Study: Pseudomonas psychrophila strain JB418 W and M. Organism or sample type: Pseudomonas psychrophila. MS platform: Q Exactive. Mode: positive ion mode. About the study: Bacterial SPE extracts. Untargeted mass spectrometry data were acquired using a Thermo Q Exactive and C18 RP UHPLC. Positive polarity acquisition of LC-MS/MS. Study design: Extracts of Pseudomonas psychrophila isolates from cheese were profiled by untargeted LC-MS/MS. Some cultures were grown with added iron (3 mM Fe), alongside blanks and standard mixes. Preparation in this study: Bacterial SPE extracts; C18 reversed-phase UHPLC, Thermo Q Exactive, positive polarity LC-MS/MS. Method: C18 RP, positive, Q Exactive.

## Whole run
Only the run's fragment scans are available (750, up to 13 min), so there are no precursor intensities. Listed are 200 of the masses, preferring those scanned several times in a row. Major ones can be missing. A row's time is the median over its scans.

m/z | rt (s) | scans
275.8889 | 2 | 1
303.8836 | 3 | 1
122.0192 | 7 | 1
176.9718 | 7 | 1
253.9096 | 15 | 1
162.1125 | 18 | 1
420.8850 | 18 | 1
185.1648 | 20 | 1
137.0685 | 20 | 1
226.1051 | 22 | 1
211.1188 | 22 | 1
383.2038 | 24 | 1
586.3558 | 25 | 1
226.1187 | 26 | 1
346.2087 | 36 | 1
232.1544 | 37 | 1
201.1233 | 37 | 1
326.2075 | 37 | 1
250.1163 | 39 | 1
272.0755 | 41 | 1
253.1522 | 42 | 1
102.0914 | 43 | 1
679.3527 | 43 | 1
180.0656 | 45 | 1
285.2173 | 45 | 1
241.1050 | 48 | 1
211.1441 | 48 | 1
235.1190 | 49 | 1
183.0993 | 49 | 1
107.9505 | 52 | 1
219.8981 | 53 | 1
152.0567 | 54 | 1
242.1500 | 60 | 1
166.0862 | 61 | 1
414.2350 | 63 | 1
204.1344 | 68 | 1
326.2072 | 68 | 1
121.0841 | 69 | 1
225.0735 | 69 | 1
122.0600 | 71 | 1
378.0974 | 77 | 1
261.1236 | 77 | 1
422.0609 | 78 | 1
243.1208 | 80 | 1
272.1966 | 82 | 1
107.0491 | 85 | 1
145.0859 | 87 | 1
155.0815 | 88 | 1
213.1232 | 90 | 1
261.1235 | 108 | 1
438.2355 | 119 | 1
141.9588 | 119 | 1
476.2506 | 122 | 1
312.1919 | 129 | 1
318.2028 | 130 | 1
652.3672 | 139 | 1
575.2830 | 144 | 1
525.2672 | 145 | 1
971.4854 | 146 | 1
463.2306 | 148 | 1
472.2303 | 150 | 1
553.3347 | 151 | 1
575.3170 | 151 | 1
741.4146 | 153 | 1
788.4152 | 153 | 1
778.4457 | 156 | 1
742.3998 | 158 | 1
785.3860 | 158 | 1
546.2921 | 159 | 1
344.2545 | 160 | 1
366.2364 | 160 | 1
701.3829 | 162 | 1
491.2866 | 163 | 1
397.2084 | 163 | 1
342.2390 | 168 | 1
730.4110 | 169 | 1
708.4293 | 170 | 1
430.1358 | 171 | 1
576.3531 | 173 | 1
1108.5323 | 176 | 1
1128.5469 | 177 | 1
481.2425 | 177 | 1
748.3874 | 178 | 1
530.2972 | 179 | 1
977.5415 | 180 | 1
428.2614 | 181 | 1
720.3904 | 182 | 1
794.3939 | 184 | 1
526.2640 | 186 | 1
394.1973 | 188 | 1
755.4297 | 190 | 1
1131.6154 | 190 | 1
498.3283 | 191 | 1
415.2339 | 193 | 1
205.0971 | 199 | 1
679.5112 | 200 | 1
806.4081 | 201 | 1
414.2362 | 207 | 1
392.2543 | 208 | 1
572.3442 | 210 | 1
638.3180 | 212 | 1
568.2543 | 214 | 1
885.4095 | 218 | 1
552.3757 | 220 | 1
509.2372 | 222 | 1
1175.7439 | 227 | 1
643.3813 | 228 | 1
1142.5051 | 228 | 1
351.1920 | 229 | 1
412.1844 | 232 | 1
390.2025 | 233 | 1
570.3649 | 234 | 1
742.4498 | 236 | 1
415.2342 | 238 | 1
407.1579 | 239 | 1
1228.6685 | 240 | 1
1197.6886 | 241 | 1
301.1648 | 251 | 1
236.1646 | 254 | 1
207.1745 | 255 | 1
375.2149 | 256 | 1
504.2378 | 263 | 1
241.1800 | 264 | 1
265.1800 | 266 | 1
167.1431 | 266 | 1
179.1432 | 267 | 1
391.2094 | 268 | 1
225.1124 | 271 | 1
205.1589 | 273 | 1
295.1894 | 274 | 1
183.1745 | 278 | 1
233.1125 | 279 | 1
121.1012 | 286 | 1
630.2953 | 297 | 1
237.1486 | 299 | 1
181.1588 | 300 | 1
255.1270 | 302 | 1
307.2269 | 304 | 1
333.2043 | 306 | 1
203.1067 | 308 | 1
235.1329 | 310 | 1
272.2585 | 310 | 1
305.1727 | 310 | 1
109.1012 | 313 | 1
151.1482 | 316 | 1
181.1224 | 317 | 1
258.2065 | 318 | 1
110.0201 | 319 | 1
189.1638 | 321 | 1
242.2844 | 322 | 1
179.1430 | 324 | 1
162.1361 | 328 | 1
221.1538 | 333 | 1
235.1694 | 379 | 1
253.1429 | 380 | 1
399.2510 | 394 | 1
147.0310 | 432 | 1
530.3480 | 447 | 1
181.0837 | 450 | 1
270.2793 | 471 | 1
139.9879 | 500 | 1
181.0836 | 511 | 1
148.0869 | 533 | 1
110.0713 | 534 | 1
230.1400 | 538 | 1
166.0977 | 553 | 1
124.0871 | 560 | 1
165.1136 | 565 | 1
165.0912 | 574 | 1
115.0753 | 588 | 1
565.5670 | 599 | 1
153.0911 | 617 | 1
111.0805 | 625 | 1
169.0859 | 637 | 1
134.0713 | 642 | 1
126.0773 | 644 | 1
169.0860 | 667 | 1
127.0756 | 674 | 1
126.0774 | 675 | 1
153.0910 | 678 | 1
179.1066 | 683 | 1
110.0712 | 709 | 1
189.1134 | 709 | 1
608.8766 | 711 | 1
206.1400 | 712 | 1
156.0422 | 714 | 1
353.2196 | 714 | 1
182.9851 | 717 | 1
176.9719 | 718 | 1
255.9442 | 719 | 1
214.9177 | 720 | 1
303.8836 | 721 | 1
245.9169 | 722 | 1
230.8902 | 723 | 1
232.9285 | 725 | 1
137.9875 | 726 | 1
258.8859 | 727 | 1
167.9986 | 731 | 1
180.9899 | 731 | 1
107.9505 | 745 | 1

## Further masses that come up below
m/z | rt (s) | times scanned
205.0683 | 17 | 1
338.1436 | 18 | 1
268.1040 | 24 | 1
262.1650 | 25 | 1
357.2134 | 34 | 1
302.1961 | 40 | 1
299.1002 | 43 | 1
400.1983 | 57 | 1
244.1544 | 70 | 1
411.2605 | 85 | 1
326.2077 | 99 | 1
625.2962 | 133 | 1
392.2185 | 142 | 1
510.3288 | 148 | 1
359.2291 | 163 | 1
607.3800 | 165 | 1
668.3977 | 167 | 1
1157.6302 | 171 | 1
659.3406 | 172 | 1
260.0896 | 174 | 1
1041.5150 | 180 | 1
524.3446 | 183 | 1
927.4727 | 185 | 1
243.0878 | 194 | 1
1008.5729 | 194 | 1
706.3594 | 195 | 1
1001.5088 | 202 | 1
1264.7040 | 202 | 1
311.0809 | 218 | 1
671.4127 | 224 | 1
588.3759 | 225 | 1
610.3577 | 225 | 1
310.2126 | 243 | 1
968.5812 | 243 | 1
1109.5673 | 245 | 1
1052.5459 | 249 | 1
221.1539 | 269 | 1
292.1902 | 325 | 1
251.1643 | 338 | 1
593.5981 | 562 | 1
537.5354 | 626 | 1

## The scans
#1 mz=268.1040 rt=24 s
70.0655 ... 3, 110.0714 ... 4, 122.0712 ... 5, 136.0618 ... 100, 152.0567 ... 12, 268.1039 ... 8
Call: Tentatively Adenosine, Nc1ncnc2c1ncn2C1OC(CO)C(O)C1O (C10H13N5O4, [M+H]+). Class: Purine nucleosides.
Chance of each structure for C10H13N5O4 [M+H]+:
  Adenosine, Nc1ncnc2c1ncn2C1OC(CO)C(O)C1O: 0.70
  none of these: 0.30
Annotated peaks:
  268.1039: precursor
  152.0567: C5H6N5O+
  136.0618: C5H6N5+
  122.0712: C6H8N3+

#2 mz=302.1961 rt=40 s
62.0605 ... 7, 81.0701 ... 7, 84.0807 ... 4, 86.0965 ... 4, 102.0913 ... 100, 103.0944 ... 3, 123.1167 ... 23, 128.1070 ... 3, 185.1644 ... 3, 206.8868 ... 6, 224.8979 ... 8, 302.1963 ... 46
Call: Tentatively CC1(C)CC(OC(=O)CCC(=O)O)CC(C)(C)N1CCO (C15H27NO5, [M+H]+).
Chance of each structure for C15H27NO5 [M+H]+:
  CC1(C)CC(OC(=O)CCC(=O)O)CC(C)(C)N1CCO: 0.64
  CC1(C)CC(O)CC(C)(C)N1CCOC(=O)CCC(=O)O: 0.05
  CCON1C(C)(C)CC(OC(=O)CCC(=O)O)CC1(C)C: 0.04
  CC(O)N1C(C)(C)CC(OC(=O)CCC(=O)O)CC1(C)C: 0.03
  none of these: 0.24
Annotated peaks:
  302.1963: precursor
  123.1167: C9H15+
  102.0913: C5H12NO+
  86.0965: C5H12N+
  81.0701: C6H9+
  62.0605: C2H8NO+

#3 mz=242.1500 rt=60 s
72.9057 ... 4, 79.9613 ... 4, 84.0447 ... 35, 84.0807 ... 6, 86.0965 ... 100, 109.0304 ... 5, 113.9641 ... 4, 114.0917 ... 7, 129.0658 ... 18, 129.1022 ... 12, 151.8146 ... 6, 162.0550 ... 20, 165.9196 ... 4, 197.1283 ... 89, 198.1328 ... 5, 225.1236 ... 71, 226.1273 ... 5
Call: [M+H]+ of C11H19N3O3; a weak lead is CC(C)CC1NC(=O)C(CCC(N)=O)NC1=O or something close to it. Class: Carboxylic acids and derivatives.
Annotated peaks:
  225.1236: C11H17N2O3+
  197.1283: C10H17N2O2+
  129.1022: C6H13N2O+
  129.0658: C5H9N2O2+
  114.0917: C6H12NO+
  86.0965: C5H12N+
  84.0807: C5H10N+
  84.0447: C4H6NO+

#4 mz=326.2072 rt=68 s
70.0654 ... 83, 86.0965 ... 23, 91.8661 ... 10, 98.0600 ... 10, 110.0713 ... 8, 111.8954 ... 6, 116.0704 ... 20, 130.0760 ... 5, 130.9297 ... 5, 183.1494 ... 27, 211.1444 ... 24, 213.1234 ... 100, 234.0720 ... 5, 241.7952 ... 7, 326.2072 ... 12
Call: [M+H]+ of C16H27N3O4; a weak lead is Ile-Pro-Pro, CCC(C)C(N)C(=O)N1CCCC1C(=O)N1CCCC1C(=O)O or something close to it. Class: Polypeptides.
Annotated peaks:
  326.2072: precursor
  213.1234: C10H17N2O3+
  211.1444: C11H19N2O2+
  183.1494: C10H19N2O+
  116.0704: C5H10NO2+
  110.0713: C5H8N3+
  98.0600: C5H8NO+
  86.0965: C5H12N+
  70.0654: C4H8N+

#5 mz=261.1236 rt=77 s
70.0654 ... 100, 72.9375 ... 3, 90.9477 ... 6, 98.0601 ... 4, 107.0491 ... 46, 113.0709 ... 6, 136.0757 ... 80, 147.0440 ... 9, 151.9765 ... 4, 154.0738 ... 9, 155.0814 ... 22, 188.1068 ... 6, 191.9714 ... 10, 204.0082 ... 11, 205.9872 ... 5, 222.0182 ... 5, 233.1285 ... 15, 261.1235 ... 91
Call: Putatively cyclo(tyrosyl-prolyl) (C14H16N2O3, [M+H]+): c1cc(O)ccc1CC1N=C(O)C2CCCN2C1=O. Belongs to Organic acids and derivatives > Carboxylic acids and derivatives.
Annotated peaks:
  261.1235: precursor
  233.1285: C13H17N2O2+
  188.1068: C12H14NO+
  155.0814: C7H11N2O2+ (piece *C1N=C(O)C2CCCN2C1=O)
  147.0440: C9H7O2+
  136.0757: C8H10NO+ tyrosine immonium
  113.0709: C5H9N2O+
  107.0491: C7H7O+ hydroxybenzyl
  98.0601: C5H8NO+
  70.0654: C4H8N+ pyrrolinium (proline/pyrrolidine immonium)

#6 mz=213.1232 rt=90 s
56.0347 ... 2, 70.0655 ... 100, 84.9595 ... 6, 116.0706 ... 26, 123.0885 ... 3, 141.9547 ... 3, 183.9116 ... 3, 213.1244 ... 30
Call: [M+H]+ of C10H16N2O3; a weak lead is Pro-Pro, O=C(O)C1CCCN1C(=O)C1CCCN1 or something close to it. Class: Carboxylic acids and derivatives.
Annotated peaks:
  213.1244: precursor
  116.0706: C5H10NO2+
  70.0655: C4H8N+

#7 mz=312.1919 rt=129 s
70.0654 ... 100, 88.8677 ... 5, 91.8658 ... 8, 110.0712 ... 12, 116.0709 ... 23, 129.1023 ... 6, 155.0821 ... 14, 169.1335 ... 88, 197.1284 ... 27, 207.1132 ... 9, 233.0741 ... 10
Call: [M+H]+ of C15H25N3O4; a weak lead is Pro-Val-Pro, CC(C)C(NC(=O)C1CCCN1)C(=O)N1CCCC1C(=O)O or something close to it. Class: Carboxylic acids and derivatives.
Annotated peaks:
  207.1132: C11H15N2O2+
  197.1284: C10H17N2O2+
  169.1335: C9H17N2O+
  155.0821: C7H11N2O2+
  129.1023: C6H13N2O+
  116.0709: C5H10NO2+
  110.0712: C5H8N3+
  70.0654: C4H8N+

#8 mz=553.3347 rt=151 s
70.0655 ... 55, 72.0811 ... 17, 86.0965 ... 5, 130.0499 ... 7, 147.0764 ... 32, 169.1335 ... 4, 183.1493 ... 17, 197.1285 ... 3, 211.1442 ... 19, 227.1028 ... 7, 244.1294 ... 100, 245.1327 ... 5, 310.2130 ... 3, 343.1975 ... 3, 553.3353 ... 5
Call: [M+H]+ of C26H44N6O7; a weak lead is CC(C)CC(N)C(=O)N1CCCC1C(=O)NC(C(=O)N1CCCC1C(=O)NC(CCC(N)=O)C(=O)O)C(C)C or something close to it.
Annotated peaks:
  553.3353: precursor
  244.1294: C10H18N3O4+
  227.1028: C10H15N2O4+
  211.1442: C11H19N2O2+
  183.1493: C10H19N2O+
  147.0764: C5H11N2O3+
  130.0499: C5H8NO3+
  86.0965: C5H12N+
  72.0811: C4H10N+
  70.0655: C4H8N+

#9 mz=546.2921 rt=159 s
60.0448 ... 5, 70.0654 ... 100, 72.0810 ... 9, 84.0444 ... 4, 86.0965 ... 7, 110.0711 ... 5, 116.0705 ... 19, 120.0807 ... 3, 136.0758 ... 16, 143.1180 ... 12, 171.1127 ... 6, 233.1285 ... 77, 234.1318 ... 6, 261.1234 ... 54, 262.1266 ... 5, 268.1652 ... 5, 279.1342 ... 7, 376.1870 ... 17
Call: [M+H]+ of C27H39N5O7; a weak lead is CC(N)C(=O)NC(C(=O)N1CCCC1C(=O)NC(Cc1ccc(O)cc1)C(=O)N1CCCC1C(=O)O)C(C)C or something close to it. Class: Polypeptides.
Annotated peaks:
  376.1870: C19H26N3O5+
  279.1342: C14H19N2O4+
  268.1652: C13H22N3O3+
  261.1234: C14H17N2O3+
  233.1285: C13H17N2O2+
  171.1127: C8H15N2O2+
  143.1180: C7H15N2O+
  136.0758: C8H10NO+
  116.0705: C5H10NO2+
  110.0711: C5H8N3+
  86.0965: C5H12N+
  84.0444: C4H6NO+
  72.0810: C4H10N+
  70.0654: C4H8N+
  60.0448: C2H6NO+

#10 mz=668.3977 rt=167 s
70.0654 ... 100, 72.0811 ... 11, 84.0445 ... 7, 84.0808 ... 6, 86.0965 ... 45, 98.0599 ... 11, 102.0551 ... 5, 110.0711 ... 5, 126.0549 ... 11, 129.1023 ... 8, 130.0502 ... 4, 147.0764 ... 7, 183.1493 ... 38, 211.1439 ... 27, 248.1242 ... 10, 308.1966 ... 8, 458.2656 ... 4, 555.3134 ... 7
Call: [M+H]+ of C31H53N7O9; a weak lead is CCC(C)C(N)C(=O)N1CCCC1C(=O)N1CCCC1C(=O)NC(CC(C)C)C(=O)NC(C(=O)NC(CCC(N)=O)C(=O)O)C(C)O or something close to it. Class: Polypeptides.
Chance of each structure for C31H53N7O9 [M+H]+:
  CCC(C)C(N)C(=O)N1CCCC1C(=O)N1CCCC1C(=O)NC(CC(C)C)C(=O)NC(C(=O)NC(CCC(N)=O)C(=O)O)C(C)O: 0.20
  none of these: 0.80
Annotated peaks:
  555.3134: C25H43N6O8+
  458.2656: C25H36N3O5+
  308.1966: C16H26N3O3+
  248.1242: C9H18N3O5+
  211.1439: C11H19N2O2+
  183.1493: C10H19N2O+
  147.0764: C5H11N2O3+
  129.1023: C6H13N2O+
  126.0549: C6H8NO2+
  110.0711: C5H8N3+
  102.0551: C4H8NO2+
  98.0599: C5H8NO+
  86.0965: C5H12N+
  84.0808: C5H10N+
  84.0445: C4H6NO+
  72.0811: C4H10N+
  70.0654: C4H8N+

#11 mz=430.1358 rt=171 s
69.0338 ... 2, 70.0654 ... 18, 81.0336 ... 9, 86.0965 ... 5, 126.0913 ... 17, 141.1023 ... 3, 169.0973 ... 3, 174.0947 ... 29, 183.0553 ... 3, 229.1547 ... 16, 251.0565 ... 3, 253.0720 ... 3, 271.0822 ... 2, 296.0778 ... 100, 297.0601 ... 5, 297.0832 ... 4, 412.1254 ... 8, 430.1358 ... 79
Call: [M+H]+ of C19H19N5O7, probably O=c1[nH]c(=O)c2nc(-c3c[nH]c4ccccc34)c(=O)n(CC(O)C(O)C(O)CO)c2[nH]1. Class: Pteridines and derivatives.
Chance of each structure for C19H19N5O7 [M+H]+:
  O=c1[nH]c(=O)c2nc(-c3c[nH]c4ccccc34)c(=O)n(CC(O)C(O)C(O)CO)c2[nH]1: 0.75
  none of these: 0.25
Annotated peaks:
  430.1358: precursor
  412.1254: C19H18N5O6+
  296.0778: C14H10N5O3+
  126.0913: C7H12NO+
  86.0965: C5H12N+
  81.0336: C5H5O+
  70.0654: C4H8N+

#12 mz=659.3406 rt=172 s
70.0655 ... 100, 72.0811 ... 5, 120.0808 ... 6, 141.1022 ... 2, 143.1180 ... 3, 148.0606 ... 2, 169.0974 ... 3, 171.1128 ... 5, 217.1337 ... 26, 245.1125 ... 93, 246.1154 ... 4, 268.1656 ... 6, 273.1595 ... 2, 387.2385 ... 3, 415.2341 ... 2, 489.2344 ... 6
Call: Likely CC(NC(=O)C(N)C(C)C)C(=O)N1CCCC1C(=O)NC(Cc1ccccc1)C(=O)N1CCCC1C(=O)NC(CCC(=O)O)C(=O)O or a close isomer (C32H46N6O9, [M+H]+). Class: Carboxylic acids and derivatives.
Annotated peaks:
  489.2344: C24H33N4O7+
  268.1656: C13H22N3O3+
  245.1125: C10H17N2O5+
  217.1337: C13H17N2O+
  171.1128: C8H15N2O2+
  120.0808: C8H10N+
  72.0811: C4H10N+
  70.0655: C4H8N+

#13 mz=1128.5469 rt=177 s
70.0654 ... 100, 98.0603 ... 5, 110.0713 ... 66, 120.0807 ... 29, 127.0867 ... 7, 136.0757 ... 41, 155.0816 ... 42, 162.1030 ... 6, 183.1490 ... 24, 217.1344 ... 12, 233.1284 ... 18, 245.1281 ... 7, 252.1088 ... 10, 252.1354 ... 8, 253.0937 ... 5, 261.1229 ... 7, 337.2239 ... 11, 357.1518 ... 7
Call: [M+H]+ of C54H73N13O14; a weak lead is CCC(C)C(NC(=O)C1CCCN1C(=O)CNC(=O)C1CCCN1C(=O)C(Cc1ccccc1)NC(=O)C1CCCN1C(=O)C(N)Cc1ccc(O)cc1)C(=O)NC(Cc1cnc[nH]1)C(=O)NC(CC(N)=O)C(=O)NC(CO)C(=O)O or something close to it. Class: Polypeptides.
Annotated peaks:
  357.1518: C13H21N6O6+
  337.2239: C17H29N4O3+
  261.1229: C14H17N2O3+
  245.1281: C14H17N2O2+
  233.1284: C13H17N2O2+
  217.1344: C13H17N2O+
  183.1490: C10H19N2O+
  162.1030: C9H12N3+
  155.0816: C7H11N2O2+
  136.0757: C8H10NO+
  127.0867: C6H11N2O+
  120.0807: C8H10N+
  110.0713: C5H8N3+
  98.0603: C5H8NO+
  70.0654: C4H8N+

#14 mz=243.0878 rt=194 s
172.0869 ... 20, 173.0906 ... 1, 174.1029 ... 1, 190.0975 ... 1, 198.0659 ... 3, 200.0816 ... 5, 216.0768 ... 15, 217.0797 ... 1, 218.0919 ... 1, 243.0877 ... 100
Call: Level 2: lumichrome | C12H10N4O2 | [M+H]+ | Cc1cc2nc3[nH]c(=O)[nH]c(=O)c3nc2cc1C. Compound class: Organoheterocyclic compounds / Pteridines and derivatives.
Annotated peaks:
  243.0877: precursor
  216.0768: C11H10N3O2+
  200.0816: C11H10N3O+
  198.0659: C11H8N3O+
  172.0869: C10H10N3+

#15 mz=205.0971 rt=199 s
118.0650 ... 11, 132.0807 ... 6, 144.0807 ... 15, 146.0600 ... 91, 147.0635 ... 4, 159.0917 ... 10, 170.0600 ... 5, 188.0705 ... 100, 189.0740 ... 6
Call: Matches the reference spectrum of Tryptophan. Formula C11H12N2O2, ion [M+H]+, structure NC(Cc1c[nH]c2ccccc12)C(=O)O. The isomer O=C(O)CNCc1c[nH]c2ccccc12 fits about as well. (Organoheterocyclic compounds > Indoles and derivatives).
Annotated peaks:
  188.0705: C11H10NO2+
  170.0600: C11H8NO+
  159.0917: C10H11N2+
  146.0600: C9H8NO+
  144.0807: C10H10N+
  132.0807: C9H10N+
  118.0650: C8H8N+

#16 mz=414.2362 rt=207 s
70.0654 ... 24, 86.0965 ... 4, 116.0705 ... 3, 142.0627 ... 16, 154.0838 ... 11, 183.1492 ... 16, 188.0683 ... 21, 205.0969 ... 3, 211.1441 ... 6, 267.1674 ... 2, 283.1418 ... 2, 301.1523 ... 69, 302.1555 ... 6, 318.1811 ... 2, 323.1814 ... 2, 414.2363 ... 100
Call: [M+Na]+ of C21H33N3O4; a weak lead is Leu-Ile-Phe, CCC(C)C(NC(=O)C(N)CC(C)C)C(=O)NC(Cc1ccccc1)C(=O)O or something close to it. Class: Polypeptides.
Annotated peaks:
  414.2363: precursor
  301.1523: C15H22N2NaO3+
  211.1441: C11H19N2O2+
  205.0969: C11H13N2O2+
  188.0683: C9H11NNaO2+
  183.1492: C10H19N2O+
  154.0838: C6H13NNaO2+
  142.0627: C8H9NNa+
  116.0705: C5H10NO2+
  86.0965: C5H12N+
  70.0654: C4H8N+

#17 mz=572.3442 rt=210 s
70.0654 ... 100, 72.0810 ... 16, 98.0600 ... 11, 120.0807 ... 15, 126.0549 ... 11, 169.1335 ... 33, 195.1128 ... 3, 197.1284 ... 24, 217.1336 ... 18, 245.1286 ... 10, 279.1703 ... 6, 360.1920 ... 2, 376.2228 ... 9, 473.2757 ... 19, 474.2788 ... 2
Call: [M+H]+ of C30H45N5O6; a weak lead is CC(C)CC(NC(=O)C(Cc1ccccc1)NC(=O)C1CCCN1C(=O)C1CCCN1C(=O)C(N)C(C)C)C(=O)O or something close to it. Class: Polypeptides.
Annotated peaks:
  473.2757: C25H37N4O5+
  376.2228: C20H30N3O4+
  279.1703: C15H23N2O3+
  245.1286: C14H17N2O2+
  217.1336: C13H17N2O+
  197.1284: C10H17N2O2+
  169.1335: C9H17N2O+
  126.0549: C6H8NO2+
  120.0807: C8H10N+
  98.0600: C5H8NO+
  72.0810: C4H10N+
  70.0654: C4H8N+

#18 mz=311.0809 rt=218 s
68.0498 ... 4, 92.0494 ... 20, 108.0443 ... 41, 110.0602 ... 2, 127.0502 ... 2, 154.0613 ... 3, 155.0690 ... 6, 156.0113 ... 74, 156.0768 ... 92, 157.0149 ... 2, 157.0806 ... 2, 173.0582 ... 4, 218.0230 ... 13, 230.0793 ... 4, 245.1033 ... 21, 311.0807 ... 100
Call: C12H14N4O4S, seen as [M+H]+. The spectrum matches Sulfadimethoxine, COc1cc(NS(=O)(=O)c2ccc(N)cc2)nc(OC)n1 (MSI level 2). Alternative with the same formula: Sulfadoxine (COc1ncnc(NS(=O)(=O)c2ccc(N)cc2)c1OC). Class: Benzenoids > Benzene and substituted derivatives.
Annotated peaks:
  311.0807: precursor
  245.1033: C12H13N4O2+
  218.0230: C6H8N3O4S+
  156.0768: C6H10N3O2+
  156.0113: C6H6NO2S+
  154.0613: C6H8N3O2+
  127.0502: C5H7N2O2+
  110.0602: C6H8NO+
  108.0443: C6H6NO+
  92.0494: C6H6N+

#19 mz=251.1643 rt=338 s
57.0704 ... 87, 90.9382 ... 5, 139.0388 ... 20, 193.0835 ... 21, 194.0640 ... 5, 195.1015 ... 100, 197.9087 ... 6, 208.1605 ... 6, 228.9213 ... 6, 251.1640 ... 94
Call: Tentatively 3,5-Di-Tert-Butyl-4-Hydroxybenzoic Acid, CC(C)(C)c1cc(C(=O)O)cc(C(C)(C)C)c1O (C15H22O3, [M+H]+). Class: Benzene and substituted derivatives.
Chance of each structure for C15H22O3 [M+H]+:
  3,5-Di-Tert-Butyl-4-Hydroxybenzoic Acid, CC(C)(C)c1cc(C(=O)O)cc(C(C)(C)C)c1O: 0.69
  none of these: 0.31
Annotated peaks:
  251.1640: precursor
  195.1015: C11H15O3+
  139.0388: C7H7O3+
  57.0704: C4H9+

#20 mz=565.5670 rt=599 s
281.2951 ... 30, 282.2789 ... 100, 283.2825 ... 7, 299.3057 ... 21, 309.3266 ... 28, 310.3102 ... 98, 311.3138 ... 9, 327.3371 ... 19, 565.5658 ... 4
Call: Likely N-[2-(hexadecanoylamino)ethyl]octadecanamide, CCCCCCCCCCCCCCCCCC(=O)NCCNC(=O)CCCCCCCCCCCCCCC or a close isomer (C36H72N2O2, [M+H]+). Class: Fatty Acyls.
Annotated peaks:
  565.5658: precursor
  327.3371: C20H43N2O+
  310.3102: C20H40NO+
  309.3266: C20H41N2+
  299.3057: C18H39N2O+
  282.2789: C18H36NO+
  281.2951: C18H37N2+

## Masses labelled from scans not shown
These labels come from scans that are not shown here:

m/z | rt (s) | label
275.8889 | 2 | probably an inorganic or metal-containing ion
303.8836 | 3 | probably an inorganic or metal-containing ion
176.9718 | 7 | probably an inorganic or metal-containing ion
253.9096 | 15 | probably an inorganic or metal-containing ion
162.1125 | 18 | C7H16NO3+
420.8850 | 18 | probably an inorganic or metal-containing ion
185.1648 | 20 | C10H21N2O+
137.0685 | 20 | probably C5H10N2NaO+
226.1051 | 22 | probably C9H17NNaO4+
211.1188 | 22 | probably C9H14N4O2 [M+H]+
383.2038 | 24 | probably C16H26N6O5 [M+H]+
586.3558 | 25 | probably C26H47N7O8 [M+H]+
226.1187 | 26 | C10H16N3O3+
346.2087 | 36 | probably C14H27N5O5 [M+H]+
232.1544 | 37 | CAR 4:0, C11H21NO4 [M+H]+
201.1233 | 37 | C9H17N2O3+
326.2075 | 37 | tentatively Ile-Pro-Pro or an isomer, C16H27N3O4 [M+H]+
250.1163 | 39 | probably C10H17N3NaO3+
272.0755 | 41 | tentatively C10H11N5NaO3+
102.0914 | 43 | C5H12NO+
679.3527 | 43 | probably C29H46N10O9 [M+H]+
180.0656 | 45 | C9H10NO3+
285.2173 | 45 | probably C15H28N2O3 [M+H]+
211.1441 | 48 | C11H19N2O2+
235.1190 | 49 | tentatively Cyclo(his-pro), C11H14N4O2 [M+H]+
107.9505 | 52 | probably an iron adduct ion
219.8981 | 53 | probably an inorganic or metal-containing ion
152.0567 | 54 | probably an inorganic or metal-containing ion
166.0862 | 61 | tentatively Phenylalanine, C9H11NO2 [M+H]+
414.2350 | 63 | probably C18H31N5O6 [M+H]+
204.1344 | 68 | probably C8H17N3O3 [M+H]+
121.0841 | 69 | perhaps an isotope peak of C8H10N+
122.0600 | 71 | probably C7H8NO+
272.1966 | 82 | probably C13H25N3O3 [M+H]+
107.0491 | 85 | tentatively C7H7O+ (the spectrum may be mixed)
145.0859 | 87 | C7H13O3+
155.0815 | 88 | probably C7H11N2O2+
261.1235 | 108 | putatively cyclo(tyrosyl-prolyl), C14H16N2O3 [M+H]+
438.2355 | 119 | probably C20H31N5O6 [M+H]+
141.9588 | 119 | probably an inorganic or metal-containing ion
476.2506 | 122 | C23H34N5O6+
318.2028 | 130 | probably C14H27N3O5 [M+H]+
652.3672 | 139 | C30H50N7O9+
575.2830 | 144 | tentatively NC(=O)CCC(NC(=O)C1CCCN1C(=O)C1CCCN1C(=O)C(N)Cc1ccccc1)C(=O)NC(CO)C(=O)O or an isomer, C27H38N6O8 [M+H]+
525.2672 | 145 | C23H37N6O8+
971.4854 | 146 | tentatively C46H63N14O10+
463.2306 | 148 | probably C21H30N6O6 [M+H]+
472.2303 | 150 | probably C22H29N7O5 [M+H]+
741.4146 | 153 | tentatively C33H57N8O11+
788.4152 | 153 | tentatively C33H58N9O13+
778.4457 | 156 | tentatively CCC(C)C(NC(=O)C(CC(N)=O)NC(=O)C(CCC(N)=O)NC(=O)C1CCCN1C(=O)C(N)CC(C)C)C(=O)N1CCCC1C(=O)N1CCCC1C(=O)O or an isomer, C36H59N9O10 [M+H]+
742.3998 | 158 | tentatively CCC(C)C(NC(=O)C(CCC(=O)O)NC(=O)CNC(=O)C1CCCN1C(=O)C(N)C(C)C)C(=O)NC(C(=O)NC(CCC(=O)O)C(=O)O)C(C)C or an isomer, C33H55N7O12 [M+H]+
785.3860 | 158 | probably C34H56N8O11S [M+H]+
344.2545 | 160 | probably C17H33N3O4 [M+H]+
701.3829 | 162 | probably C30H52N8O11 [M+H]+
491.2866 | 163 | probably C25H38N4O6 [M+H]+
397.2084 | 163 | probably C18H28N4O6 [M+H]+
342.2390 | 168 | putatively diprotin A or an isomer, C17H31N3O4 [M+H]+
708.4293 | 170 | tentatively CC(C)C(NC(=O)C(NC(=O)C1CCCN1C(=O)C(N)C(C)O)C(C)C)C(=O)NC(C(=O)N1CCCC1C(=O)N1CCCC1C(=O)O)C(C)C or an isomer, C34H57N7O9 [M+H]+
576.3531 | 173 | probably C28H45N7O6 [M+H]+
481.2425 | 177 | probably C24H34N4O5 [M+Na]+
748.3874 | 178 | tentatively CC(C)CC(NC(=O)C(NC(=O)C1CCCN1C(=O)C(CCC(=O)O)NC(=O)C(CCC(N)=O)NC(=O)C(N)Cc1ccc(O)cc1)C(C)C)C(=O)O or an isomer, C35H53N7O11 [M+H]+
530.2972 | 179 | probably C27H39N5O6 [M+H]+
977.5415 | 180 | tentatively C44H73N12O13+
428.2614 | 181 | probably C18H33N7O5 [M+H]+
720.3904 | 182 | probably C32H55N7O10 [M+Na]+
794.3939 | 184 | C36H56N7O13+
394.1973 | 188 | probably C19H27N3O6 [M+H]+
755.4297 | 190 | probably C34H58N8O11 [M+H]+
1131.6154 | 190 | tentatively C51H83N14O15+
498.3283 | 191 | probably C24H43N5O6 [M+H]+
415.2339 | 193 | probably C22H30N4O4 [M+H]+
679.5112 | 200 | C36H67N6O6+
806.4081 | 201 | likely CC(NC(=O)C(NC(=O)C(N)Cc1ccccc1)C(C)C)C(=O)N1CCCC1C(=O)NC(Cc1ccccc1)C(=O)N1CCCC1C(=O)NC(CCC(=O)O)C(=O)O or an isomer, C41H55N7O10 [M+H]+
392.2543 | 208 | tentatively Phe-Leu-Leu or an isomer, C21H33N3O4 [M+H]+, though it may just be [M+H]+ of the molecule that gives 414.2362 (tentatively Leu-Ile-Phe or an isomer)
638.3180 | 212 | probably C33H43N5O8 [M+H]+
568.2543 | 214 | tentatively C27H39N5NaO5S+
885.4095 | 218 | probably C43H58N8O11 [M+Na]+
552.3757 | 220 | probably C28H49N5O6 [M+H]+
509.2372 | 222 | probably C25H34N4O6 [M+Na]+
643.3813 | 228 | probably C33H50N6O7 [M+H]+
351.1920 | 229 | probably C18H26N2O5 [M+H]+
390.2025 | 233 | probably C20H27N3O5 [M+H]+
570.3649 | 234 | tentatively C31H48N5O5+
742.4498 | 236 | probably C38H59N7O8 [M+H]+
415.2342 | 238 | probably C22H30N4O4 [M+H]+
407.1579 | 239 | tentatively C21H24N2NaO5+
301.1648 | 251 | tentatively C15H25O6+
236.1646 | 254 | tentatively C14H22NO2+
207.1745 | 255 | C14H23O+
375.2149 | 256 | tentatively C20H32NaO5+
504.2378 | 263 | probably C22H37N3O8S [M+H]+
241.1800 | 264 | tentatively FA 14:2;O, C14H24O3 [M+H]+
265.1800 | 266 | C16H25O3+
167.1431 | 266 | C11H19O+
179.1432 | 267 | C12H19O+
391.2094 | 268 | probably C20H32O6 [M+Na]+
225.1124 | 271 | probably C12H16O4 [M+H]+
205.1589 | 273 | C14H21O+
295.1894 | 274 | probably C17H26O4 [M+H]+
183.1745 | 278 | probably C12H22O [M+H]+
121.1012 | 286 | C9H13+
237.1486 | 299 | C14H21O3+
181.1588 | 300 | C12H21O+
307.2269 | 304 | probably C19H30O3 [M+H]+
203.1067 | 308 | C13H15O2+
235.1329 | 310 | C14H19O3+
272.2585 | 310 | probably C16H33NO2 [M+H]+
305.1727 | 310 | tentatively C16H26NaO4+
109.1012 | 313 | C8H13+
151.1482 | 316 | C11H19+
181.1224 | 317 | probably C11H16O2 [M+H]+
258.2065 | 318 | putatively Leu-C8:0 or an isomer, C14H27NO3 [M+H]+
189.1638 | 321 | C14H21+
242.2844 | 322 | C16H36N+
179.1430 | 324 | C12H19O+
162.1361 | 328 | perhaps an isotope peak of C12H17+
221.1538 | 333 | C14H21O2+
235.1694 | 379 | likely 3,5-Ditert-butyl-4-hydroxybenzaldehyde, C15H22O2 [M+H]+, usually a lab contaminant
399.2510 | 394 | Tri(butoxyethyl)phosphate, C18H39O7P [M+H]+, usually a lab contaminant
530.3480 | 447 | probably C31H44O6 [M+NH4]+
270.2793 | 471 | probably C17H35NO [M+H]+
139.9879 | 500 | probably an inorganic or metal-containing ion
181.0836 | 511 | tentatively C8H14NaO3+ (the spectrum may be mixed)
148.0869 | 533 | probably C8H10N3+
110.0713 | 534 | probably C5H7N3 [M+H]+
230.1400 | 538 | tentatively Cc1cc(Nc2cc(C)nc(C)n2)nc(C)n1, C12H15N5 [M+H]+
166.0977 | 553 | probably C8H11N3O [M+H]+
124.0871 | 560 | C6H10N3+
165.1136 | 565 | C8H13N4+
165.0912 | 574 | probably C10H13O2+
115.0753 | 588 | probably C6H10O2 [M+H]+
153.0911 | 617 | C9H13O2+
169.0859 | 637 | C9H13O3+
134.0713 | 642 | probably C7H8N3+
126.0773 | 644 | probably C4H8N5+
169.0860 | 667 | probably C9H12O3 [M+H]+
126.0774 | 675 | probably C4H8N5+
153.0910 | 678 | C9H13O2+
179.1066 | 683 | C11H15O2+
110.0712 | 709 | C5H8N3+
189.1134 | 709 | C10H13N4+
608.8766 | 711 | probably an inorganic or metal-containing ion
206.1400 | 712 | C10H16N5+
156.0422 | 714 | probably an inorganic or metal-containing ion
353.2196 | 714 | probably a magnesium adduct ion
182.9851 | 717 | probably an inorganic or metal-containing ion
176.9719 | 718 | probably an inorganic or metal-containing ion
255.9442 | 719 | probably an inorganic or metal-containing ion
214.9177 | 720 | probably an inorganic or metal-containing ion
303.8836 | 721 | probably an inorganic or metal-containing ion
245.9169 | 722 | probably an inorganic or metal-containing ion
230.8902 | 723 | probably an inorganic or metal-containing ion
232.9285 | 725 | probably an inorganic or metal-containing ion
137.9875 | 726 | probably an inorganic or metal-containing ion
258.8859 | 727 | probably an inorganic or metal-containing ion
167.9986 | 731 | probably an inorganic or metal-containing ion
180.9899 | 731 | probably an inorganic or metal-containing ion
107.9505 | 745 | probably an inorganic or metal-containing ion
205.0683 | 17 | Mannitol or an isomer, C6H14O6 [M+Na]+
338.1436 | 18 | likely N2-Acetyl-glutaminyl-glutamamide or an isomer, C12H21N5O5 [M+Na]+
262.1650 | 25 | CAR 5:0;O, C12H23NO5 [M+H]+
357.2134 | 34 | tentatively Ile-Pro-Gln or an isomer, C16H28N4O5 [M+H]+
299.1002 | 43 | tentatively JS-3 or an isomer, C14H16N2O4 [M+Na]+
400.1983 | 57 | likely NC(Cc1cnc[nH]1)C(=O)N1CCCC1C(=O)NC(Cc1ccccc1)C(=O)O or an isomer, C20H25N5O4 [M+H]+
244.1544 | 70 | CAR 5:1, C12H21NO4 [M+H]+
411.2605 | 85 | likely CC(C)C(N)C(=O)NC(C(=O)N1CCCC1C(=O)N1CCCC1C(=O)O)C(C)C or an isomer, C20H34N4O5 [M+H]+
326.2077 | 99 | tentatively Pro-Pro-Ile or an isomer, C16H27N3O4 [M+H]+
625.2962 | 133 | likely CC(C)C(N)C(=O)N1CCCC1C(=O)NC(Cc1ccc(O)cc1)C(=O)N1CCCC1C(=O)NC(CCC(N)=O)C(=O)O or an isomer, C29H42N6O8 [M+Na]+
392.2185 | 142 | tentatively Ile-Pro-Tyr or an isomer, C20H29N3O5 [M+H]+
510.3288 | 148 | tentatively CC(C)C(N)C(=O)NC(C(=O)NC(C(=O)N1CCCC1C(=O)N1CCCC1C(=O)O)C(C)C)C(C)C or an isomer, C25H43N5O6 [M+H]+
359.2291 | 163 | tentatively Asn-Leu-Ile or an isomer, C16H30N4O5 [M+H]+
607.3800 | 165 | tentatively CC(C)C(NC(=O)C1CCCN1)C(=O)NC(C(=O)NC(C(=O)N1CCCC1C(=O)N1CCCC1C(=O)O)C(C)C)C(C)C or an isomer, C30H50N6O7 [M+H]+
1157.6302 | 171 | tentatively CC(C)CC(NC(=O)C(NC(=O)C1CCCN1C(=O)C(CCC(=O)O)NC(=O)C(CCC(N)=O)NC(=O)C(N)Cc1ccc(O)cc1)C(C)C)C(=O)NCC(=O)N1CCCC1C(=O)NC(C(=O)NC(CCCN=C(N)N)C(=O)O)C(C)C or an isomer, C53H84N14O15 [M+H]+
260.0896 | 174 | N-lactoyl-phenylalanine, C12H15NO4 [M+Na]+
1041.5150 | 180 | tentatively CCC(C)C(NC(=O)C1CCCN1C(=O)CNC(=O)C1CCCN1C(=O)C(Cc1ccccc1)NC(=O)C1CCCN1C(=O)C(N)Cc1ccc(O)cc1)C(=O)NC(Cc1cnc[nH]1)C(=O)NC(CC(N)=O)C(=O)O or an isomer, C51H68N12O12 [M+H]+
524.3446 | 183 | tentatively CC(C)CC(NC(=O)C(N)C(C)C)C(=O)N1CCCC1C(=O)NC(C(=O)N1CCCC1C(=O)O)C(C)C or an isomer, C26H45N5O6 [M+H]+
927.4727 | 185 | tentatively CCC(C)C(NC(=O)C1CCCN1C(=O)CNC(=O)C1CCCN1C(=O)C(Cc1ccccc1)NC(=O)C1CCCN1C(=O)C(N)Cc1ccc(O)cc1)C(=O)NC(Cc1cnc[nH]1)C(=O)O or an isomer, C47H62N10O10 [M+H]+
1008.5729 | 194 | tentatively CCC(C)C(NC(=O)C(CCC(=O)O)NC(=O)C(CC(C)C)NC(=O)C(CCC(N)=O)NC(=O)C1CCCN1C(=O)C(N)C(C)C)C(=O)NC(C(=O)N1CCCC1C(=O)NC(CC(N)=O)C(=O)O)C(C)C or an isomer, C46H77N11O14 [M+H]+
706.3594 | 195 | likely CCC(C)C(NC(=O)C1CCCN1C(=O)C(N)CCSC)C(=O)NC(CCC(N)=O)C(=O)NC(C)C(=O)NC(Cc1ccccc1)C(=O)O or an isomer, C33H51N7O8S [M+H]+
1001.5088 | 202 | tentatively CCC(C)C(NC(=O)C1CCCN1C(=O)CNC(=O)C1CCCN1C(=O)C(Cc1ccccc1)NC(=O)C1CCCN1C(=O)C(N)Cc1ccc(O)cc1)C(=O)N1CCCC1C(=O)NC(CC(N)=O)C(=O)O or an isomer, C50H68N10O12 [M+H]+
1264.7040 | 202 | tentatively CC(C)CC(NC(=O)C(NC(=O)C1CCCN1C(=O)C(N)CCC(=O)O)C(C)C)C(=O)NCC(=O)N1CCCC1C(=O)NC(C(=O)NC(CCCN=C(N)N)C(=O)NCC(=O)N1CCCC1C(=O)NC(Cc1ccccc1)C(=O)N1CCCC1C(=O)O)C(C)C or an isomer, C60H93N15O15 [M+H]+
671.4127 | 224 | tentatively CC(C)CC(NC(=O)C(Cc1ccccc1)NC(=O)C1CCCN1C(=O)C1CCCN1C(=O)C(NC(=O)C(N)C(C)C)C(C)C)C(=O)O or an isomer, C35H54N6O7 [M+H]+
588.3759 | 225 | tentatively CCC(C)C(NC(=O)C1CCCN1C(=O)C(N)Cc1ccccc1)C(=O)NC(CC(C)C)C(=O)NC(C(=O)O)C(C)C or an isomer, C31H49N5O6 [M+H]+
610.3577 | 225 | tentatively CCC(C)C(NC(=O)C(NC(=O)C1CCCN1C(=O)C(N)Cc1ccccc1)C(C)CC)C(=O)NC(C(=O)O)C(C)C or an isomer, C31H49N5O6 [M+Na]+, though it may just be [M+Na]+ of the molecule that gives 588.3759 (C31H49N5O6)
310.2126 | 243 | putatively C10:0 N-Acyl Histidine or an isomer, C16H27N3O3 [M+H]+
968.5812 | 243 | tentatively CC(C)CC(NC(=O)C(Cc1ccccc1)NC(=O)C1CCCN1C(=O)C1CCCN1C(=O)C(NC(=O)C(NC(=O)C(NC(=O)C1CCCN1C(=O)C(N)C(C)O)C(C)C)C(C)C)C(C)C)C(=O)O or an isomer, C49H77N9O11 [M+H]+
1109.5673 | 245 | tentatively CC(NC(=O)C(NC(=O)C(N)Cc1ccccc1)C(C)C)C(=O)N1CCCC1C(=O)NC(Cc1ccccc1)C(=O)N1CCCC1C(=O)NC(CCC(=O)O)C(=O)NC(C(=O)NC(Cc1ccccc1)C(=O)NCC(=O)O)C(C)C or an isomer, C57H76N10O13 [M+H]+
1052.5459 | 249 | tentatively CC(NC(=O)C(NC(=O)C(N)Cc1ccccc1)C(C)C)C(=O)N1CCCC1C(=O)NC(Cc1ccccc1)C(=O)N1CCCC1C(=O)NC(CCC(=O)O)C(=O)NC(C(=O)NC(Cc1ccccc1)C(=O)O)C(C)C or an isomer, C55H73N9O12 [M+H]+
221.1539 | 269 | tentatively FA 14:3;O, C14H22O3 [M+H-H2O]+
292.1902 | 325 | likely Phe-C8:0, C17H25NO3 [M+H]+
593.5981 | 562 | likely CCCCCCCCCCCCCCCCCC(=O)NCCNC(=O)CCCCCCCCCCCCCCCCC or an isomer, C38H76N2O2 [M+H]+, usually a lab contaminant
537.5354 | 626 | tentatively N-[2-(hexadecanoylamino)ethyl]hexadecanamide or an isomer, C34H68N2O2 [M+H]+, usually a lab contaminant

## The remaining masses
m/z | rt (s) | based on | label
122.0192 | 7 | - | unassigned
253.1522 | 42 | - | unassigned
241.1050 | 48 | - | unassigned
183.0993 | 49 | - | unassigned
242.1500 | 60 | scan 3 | tentatively CC(C)CC1NC(=O)C(CCC(N)=O)NC1=O or an isomer, C11H19N3O3 [M+H]+
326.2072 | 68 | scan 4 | tentatively Ile-Pro-Pro or an isomer, C16H27N3O4 [M+H]+
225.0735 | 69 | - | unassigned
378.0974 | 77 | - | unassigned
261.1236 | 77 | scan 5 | putatively cyclo(tyrosyl-prolyl), C14H16N2O3 [M+H]+
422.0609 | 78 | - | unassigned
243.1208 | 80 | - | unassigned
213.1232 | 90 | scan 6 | tentatively Pro-Pro or an isomer, C10H16N2O3 [M+H]+
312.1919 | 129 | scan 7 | tentatively Pro-Val-Pro or an isomer, C15H25N3O4 [M+H]+
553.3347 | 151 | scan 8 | tentatively CC(C)CC(N)C(=O)N1CCCC1C(=O)NC(C(=O)N1CCCC1C(=O)NC(CCC(N)=O)C(=O)O)C(C)C or an isomer, C26H44N6O7 [M+H]+
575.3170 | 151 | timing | probably [M+Na]+ of the molecule that gives 553.3347 (C26H44N6O7)
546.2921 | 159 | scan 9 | tentatively CC(N)C(=O)NC(C(=O)N1CCCC1C(=O)NC(Cc1ccc(O)cc1)C(=O)N1CCCC1C(=O)O)C(C)C or an isomer, C27H39N5O7 [M+H]+
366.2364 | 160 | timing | probably [M+Na]+ of the molecule that gives 344.2545 (C17H33N3O4)
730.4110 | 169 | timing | probably [M+Na]+ of the molecule that gives 708.4293 (C34H57N7O9)
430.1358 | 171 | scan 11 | likely O=c1[nH]c(=O)c2nc(-c3c[nH]c4ccccc34)c(=O)n(CC(O)C(O)C(O)CO)c2[nH]1, C19H19N5O7 [M+H]+
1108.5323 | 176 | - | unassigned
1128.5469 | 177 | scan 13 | tentatively CCC(C)C(NC(=O)C1CCCN1C(=O)CNC(=O)C1CCCN1C(=O)C(Cc1ccccc1)NC(=O)C1CCCN1C(=O)C(N)Cc1ccc(O)cc1)C(=O)NC(Cc1cnc[nH]1)C(=O)NC(CC(N)=O)C(=O)NC(CO)C(=O)O or an isomer, C54H73N13O14 [M+H]+
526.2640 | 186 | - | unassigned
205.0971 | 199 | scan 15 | putatively Tryptophan or an isomer, C11H12N2O2 [M+H]+
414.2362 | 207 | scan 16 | tentatively Leu-Ile-Phe or an isomer, C21H33N3O4 [M+Na]+
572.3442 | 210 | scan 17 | tentatively CC(C)CC(NC(=O)C(Cc1ccccc1)NC(=O)C1CCCN1C(=O)C1CCCN1C(=O)C(N)C(C)C)C(=O)O or an isomer, C30H45N5O6 [M+H]+
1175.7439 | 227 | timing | probably [2M+H]+ of the molecule that gives 588.3759 (C31H49N5O6)
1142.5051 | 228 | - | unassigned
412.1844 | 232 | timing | probably [M+Na]+ of the molecule that gives 390.2025 (C20H27N3O5)
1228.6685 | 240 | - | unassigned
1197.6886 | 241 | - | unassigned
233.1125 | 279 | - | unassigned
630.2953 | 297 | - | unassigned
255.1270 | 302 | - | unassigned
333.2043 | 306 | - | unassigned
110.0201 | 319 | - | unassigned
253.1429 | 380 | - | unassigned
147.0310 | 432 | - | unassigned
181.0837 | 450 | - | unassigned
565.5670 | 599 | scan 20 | likely N-[2-(hexadecanoylamino)ethyl]octadecanamide or an isomer, C36H72N2O2 [M+H]+, usually a lab contaminant
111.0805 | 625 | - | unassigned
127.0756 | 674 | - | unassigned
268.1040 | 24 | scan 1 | tentatively Adenosine, C10H13N5O4 [M+H]+
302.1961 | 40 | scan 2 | tentatively CC1(C)CC(OC(=O)CCC(=O)O)CC(C)(C)N1CCO, C15H27NO5 [M+H]+, usually a lab contaminant
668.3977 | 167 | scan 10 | tentatively CCC(C)C(N)C(=O)N1CCCC1C(=O)N1CCCC1C(=O)NC(CC(C)C)C(=O)NC(C(=O)NC(CCC(N)=O)C(=O)O)C(C)O or an isomer, C31H53N7O9 [M+H]+
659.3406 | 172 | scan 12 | likely CC(NC(=O)C(N)C(C)C)C(=O)N1CCCC1C(=O)NC(Cc1ccccc1)C(=O)N1CCCC1C(=O)NC(CCC(=O)O)C(=O)O or an isomer, C32H46N6O9 [M+H]+
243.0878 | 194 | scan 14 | putatively lumichrome, C12H10N4O2 [M+H]+
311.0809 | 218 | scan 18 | putatively Sulfadimethoxine or an isomer, C12H14N4O4S [M+H]+, often an added standard
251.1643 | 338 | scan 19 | tentatively 3,5-Di-Tert-Butyl-4-Hydroxybenzoic Acid, C15H22O3 [M+H]+, usually a lab contaminant

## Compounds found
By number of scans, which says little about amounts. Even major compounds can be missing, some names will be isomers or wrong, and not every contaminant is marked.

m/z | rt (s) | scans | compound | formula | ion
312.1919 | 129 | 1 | tentatively Pro-Val-Pro or an isomer | C15H25N3O4 | [M+H]+
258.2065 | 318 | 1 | putatively Leu-C8:0 or an isomer | C14H27NO3 | [M+H]+
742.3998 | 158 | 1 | tentatively CCC(C)C(NC(=O)C(CCC(=O)O)NC(=O)CNC(=O)C1CCCN1C(=O)C(N)C(C)C)C(=O)NC(C(=O)NC(CCC(=O)O)C(=O)O)C(C)C or an isomer | C33H55N7O12 | [M+H]+
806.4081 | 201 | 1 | likely CC(NC(=O)C(NC(=O)C(N)Cc1ccccc1)C(C)C)C(=O)N1CCCC1C(=O)NC(Cc1ccccc1)C(=O)N1CCCC1C(=O)NC(CCC(=O)O)C(=O)O or an isomer | C41H55N7O10 | [M+H]+
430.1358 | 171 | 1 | likely O=c1[nH]c(=O)c2nc(-c3c[nH]c4ccccc34)c(=O)n(CC(O)C(O)C(O)CO)c2[nH]1 | C19H19N5O7 | [M+H]+
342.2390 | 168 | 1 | putatively diprotin A or an isomer | C17H31N3O4 | [M+H]+
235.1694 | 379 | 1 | likely 3,5-Ditert-butyl-4-hydroxybenzaldehyde, usually a lab contaminant | C15H22O2 | [M+H]+
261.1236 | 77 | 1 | putatively cyclo(tyrosyl-prolyl) | C14H16N2O3 | [M+H]+
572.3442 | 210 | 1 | tentatively CC(C)CC(NC(=O)C(Cc1ccccc1)NC(=O)C1CCCN1C(=O)C1CCCN1C(=O)C(N)C(C)C)C(=O)O or an isomer | C30H45N5O6 | [M+H]+
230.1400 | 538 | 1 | tentatively Cc1cc(Nc2cc(C)nc(C)n2)nc(C)n1 | C12H15N5 | [M+H]+
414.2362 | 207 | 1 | tentatively Leu-Ile-Phe or an isomer | C21H33N3O4 | [M+Na]+
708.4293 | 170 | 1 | tentatively CC(C)C(NC(=O)C(NC(=O)C1CCCN1C(=O)C(N)C(C)O)C(C)C)C(=O)NC(C(=O)N1CCCC1C(=O)N1CCCC1C(=O)O)C(C)C or an isomer | C34H57N7O9 | [M+H]+
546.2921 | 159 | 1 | tentatively CC(N)C(=O)NC(C(=O)N1CCCC1C(=O)NC(Cc1ccc(O)cc1)C(=O)N1CCCC1C(=O)O)C(C)C or an isomer | C27H39N5O7 | [M+H]+
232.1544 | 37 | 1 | CAR 4:0 | C11H21NO4 | [M+H]+
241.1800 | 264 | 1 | tentatively FA 14:2;O | C14H24O3 | [M+H]+
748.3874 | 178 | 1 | tentatively CC(C)CC(NC(=O)C(NC(=O)C1CCCN1C(=O)C(CCC(=O)O)NC(=O)C(CCC(N)=O)NC(=O)C(N)Cc1ccc(O)cc1)C(C)C)C(=O)O or an isomer | C35H53N7O11 | [M+H]+
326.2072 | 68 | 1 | tentatively Ile-Pro-Pro or an isomer | C16H27N3O4 | [M+H]+
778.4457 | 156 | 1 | tentatively CCC(C)C(NC(=O)C(CC(N)=O)NC(=O)C(CCC(N)=O)NC(=O)C1CCCN1C(=O)C(N)CC(C)C)C(=O)N1CCCC1C(=O)N1CCCC1C(=O)O or an isomer | C36H59N9O10 | [M+H]+
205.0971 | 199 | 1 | putatively Tryptophan or an isomer | C11H12N2O2 | [M+H]+
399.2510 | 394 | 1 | Tri(butoxyethyl)phosphate, usually a lab contaminant | C18H39O7P | [M+H]+
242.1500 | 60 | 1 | tentatively CC(C)CC1NC(=O)C(CCC(N)=O)NC1=O or an isomer | C11H19N3O3 | [M+H]+
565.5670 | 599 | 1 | likely N-[2-(hexadecanoylamino)ethyl]octadecanamide or an isomer, usually a lab contaminant | C36H72N2O2 | [M+H]+
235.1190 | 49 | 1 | tentatively Cyclo(his-pro) | C11H14N4O2 | [M+H]+
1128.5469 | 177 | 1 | tentatively CCC(C)C(NC(=O)C1CCCN1C(=O)CNC(=O)C1CCCN1C(=O)C(Cc1ccccc1)NC(=O)C1CCCN1C(=O)C(N)Cc1ccc(O)cc1)C(=O)NC(Cc1cnc[nH]1)C(=O)NC(CC(N)=O)C(=O)NC(CO)C(=O)O or an isomer | C54H73N13O14 | [M+H]+
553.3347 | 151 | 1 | tentatively CC(C)CC(N)C(=O)N1CCCC1C(=O)NC(C(=O)N1CCCC1C(=O)NC(CCC(N)=O)C(=O)O)C(C)C or an isomer | C26H44N6O7 | [M+H]+
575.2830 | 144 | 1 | tentatively NC(=O)CCC(NC(=O)C1CCCN1C(=O)C1CCCN1C(=O)C(N)Cc1ccccc1)C(=O)NC(CO)C(=O)O or an isomer | C27H38N6O8 | [M+H]+
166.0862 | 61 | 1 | tentatively Phenylalanine | C9H11NO2 | [M+H]+
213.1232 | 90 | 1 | tentatively Pro-Pro or an isomer | C10H16N2O3 | [M+H]+
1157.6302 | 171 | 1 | tentatively CC(C)CC(NC(=O)C(NC(=O)C1CCCN1C(=O)C(CCC(=O)O)NC(=O)C(CCC(N)=O)NC(=O)C(N)Cc1ccc(O)cc1)C(C)C)C(=O)NCC(=O)N1CCCC1C(=O)NC(C(=O)NC(CCCN=C(N)N)C(=O)O)C(C)C or an isomer | C53H84N14O15 | [M+H]+
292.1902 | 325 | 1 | likely Phe-C8:0 | C17H25NO3 | [M+H]+
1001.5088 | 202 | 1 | tentatively CCC(C)C(NC(=O)C1CCCN1C(=O)CNC(=O)C1CCCN1C(=O)C(Cc1ccccc1)NC(=O)C1CCCN1C(=O)C(N)Cc1ccc(O)cc1)C(=O)N1CCCC1C(=O)NC(CC(N)=O)C(=O)O or an isomer | C50H68N10O12 | [M+H]+
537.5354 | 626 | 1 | tentatively N-[2-(hexadecanoylamino)ethyl]hexadecanamide or an isomer, usually a lab contaminant | C34H68N2O2 | [M+H]+
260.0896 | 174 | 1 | N-lactoyl-phenylalanine | C12H15NO4 | [M+Na]+
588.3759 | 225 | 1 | tentatively CCC(C)C(NC(=O)C1CCCN1C(=O)C(N)Cc1ccccc1)C(=O)NC(CC(C)C)C(=O)NC(C(=O)O)C(C)C or an isomer | C31H49N5O6 | [M+H]+
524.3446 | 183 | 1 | tentatively CC(C)CC(NC(=O)C(N)C(C)C)C(=O)N1CCCC1C(=O)NC(C(=O)N1CCCC1C(=O)O)C(C)C or an isomer | C26H45N5O6 | [M+H]+
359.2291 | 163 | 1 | tentatively Asn-Leu-Ile or an isomer | C16H30N4O5 | [M+H]+
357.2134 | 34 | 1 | tentatively Ile-Pro-Gln or an isomer | C16H28N4O5 | [M+H]+
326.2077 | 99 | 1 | tentatively Pro-Pro-Ile or an isomer | C16H27N3O4 | [M+H]+
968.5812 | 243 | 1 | tentatively CC(C)CC(NC(=O)C(Cc1ccccc1)NC(=O)C1CCCN1C(=O)C1CCCN1C(=O)C(NC(=O)C(NC(=O)C(NC(=O)C1CCCN1C(=O)C(N)C(C)O)C(C)C)C(C)C)C(C)C)C(=O)O or an isomer | C49H77N9O11 | [M+H]+
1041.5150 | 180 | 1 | tentatively CCC(C)C(NC(=O)C1CCCN1C(=O)CNC(=O)C1CCCN1C(=O)C(Cc1ccccc1)NC(=O)C1CCCN1C(=O)C(N)Cc1ccc(O)cc1)C(=O)NC(Cc1cnc[nH]1)C(=O)NC(CC(N)=O)C(=O)O or an isomer | C51H68N12O12 | [M+H]+
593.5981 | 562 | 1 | likely CCCCCCCCCCCCCCCCCC(=O)NCCNC(=O)CCCCCCCCCCCCCCCCC or an isomer, usually a lab contaminant | C38H76N2O2 | [M+H]+
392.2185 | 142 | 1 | tentatively Ile-Pro-Tyr or an isomer | C20H29N3O5 | [M+H]+
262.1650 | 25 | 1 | CAR 5:0;O | C12H23NO5 | [M+H]+
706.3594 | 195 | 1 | likely CCC(C)C(NC(=O)C1CCCN1C(=O)C(N)CCSC)C(=O)NC(CCC(N)=O)C(=O)NC(C)C(=O)NC(Cc1ccccc1)C(=O)O or an isomer | C33H51N7O8S | [M+H]+
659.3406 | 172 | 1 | likely CC(NC(=O)C(N)C(C)C)C(=O)N1CCCC1C(=O)NC(Cc1ccccc1)C(=O)N1CCCC1C(=O)NC(CCC(=O)O)C(=O)O or an isomer | C32H46N6O9 | [M+H]+
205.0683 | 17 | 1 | Mannitol or an isomer | C6H14O6 | [M+Na]+
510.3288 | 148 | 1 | tentatively CC(C)C(N)C(=O)NC(C(=O)NC(C(=O)N1CCCC1C(=O)N1CCCC1C(=O)O)C(C)C)C(C)C or an isomer | C25H43N5O6 | [M+H]+
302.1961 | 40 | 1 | tentatively CC1(C)CC(OC(=O)CCC(=O)O)CC(C)(C)N1CCO, usually a lab contaminant | C15H27NO5 | [M+H]+
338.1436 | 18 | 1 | likely N2-Acetyl-glutaminyl-glutamamide or an isomer | C12H21N5O5 | [M+Na]+
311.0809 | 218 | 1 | putatively Sulfadimethoxine or an isomer, often an added standard | C12H14N4O4S | [M+H]+
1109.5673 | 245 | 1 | tentatively CC(NC(=O)C(NC(=O)C(N)Cc1ccccc1)C(C)C)C(=O)N1CCCC1C(=O)NC(Cc1ccccc1)C(=O)N1CCCC1C(=O)NC(CCC(=O)O)C(=O)NC(C(=O)NC(Cc1ccccc1)C(=O)NCC(=O)O)C(C)C or an isomer | C57H76N10O13 | [M+H]+
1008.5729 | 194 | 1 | tentatively CCC(C)C(NC(=O)C(CCC(=O)O)NC(=O)C(CC(C)C)NC(=O)C(CCC(N)=O)NC(=O)C1CCCN1C(=O)C(N)C(C)C)C(=O)NC(C(=O)N1CCCC1C(=O)NC(CC(N)=O)C(=O)O)C(C)C or an isomer | C46H77N11O14 | [M+H]+
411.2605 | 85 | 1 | likely CC(C)C(N)C(=O)NC(C(=O)N1CCCC1C(=O)N1CCCC1C(=O)O)C(C)C or an isomer | C20H34N4O5 | [M+H]+
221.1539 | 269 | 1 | tentatively FA 14:3;O | C14H22O3 | [M+H-H2O]+
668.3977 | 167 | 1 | tentatively CCC(C)C(N)C(=O)N1CCCC1C(=O)N1CCCC1C(=O)NC(CC(C)C)C(=O)NC(C(=O)NC(CCC(N)=O)C(=O)O)C(C)O or an isomer | C31H53N7O9 | [M+H]+
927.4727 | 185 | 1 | tentatively CCC(C)C(NC(=O)C1CCCN1C(=O)CNC(=O)C1CCCN1C(=O)C(Cc1ccccc1)NC(=O)C1CCCN1C(=O)C(N)Cc1ccc(O)cc1)C(=O)NC(Cc1cnc[nH]1)C(=O)O or an isomer | C47H62N10O10 | [M+H]+
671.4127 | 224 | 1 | tentatively CC(C)CC(NC(=O)C(Cc1ccccc1)NC(=O)C1CCCN1C(=O)C1CCCN1C(=O)C(NC(=O)C(N)C(C)C)C(C)C)C(=O)O or an isomer | C35H54N6O7 | [M+H]+
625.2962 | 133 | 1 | likely CC(C)C(N)C(=O)N1CCCC1C(=O)NC(Cc1ccc(O)cc1)C(=O)N1CCCC1C(=O)NC(CCC(N)=O)C(=O)O or an isomer | C29H42N6O8 | [M+Na]+
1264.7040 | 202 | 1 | tentatively CC(C)CC(NC(=O)C(NC(=O)C1CCCN1C(=O)C(N)CCC(=O)O)C(C)C)C(=O)NCC(=O)N1CCCC1C(=O)NC(C(=O)NC(CCCN=C(N)N)C(=O)NCC(=O)N1CCCC1C(=O)NC(Cc1ccccc1)C(=O)N1CCCC1C(=O)O)C(C)C or an isomer | C60H93N15O15 | [M+H]+
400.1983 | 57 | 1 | likely NC(Cc1cnc[nH]1)C(=O)N1CCCC1C(=O)NC(Cc1ccccc1)C(=O)O or an isomer | C20H25N5O4 | [M+H]+
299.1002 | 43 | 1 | tentatively JS-3 or an isomer | C14H16N2O4 | [M+Na]+
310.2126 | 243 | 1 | putatively C10:0 N-Acyl Histidine or an isomer | C16H27N3O3 | [M+H]+
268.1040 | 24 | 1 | tentatively Adenosine | C10H13N5O4 | [M+H]+
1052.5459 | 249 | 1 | tentatively CC(NC(=O)C(NC(=O)C(N)Cc1ccccc1)C(C)C)C(=O)N1CCCC1C(=O)NC(Cc1ccccc1)C(=O)N1CCCC1C(=O)NC(CCC(=O)O)C(=O)NC(C(=O)NC(Cc1ccccc1)C(=O)O)C(C)C or an isomer | C55H73N9O12 | [M+H]+
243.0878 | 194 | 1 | putatively lumichrome | C12H10N4O2 | [M+H]+
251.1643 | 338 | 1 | tentatively 3,5-Di-Tert-Butyl-4-Hydroxybenzoic Acid, usually a lab contaminant | C15H22O3 | [M+H]+
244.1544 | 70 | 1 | CAR 5:1 | C12H21NO4 | [M+H]+
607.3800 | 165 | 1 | tentatively CC(C)C(NC(=O)C1CCCN1)C(=O)NC(C(=O)NC(C(=O)N1CCCC1C(=O)N1CCCC1C(=O)O)C(C)C)C(C)C or an isomer | C30H50N6O7 | [M+H]+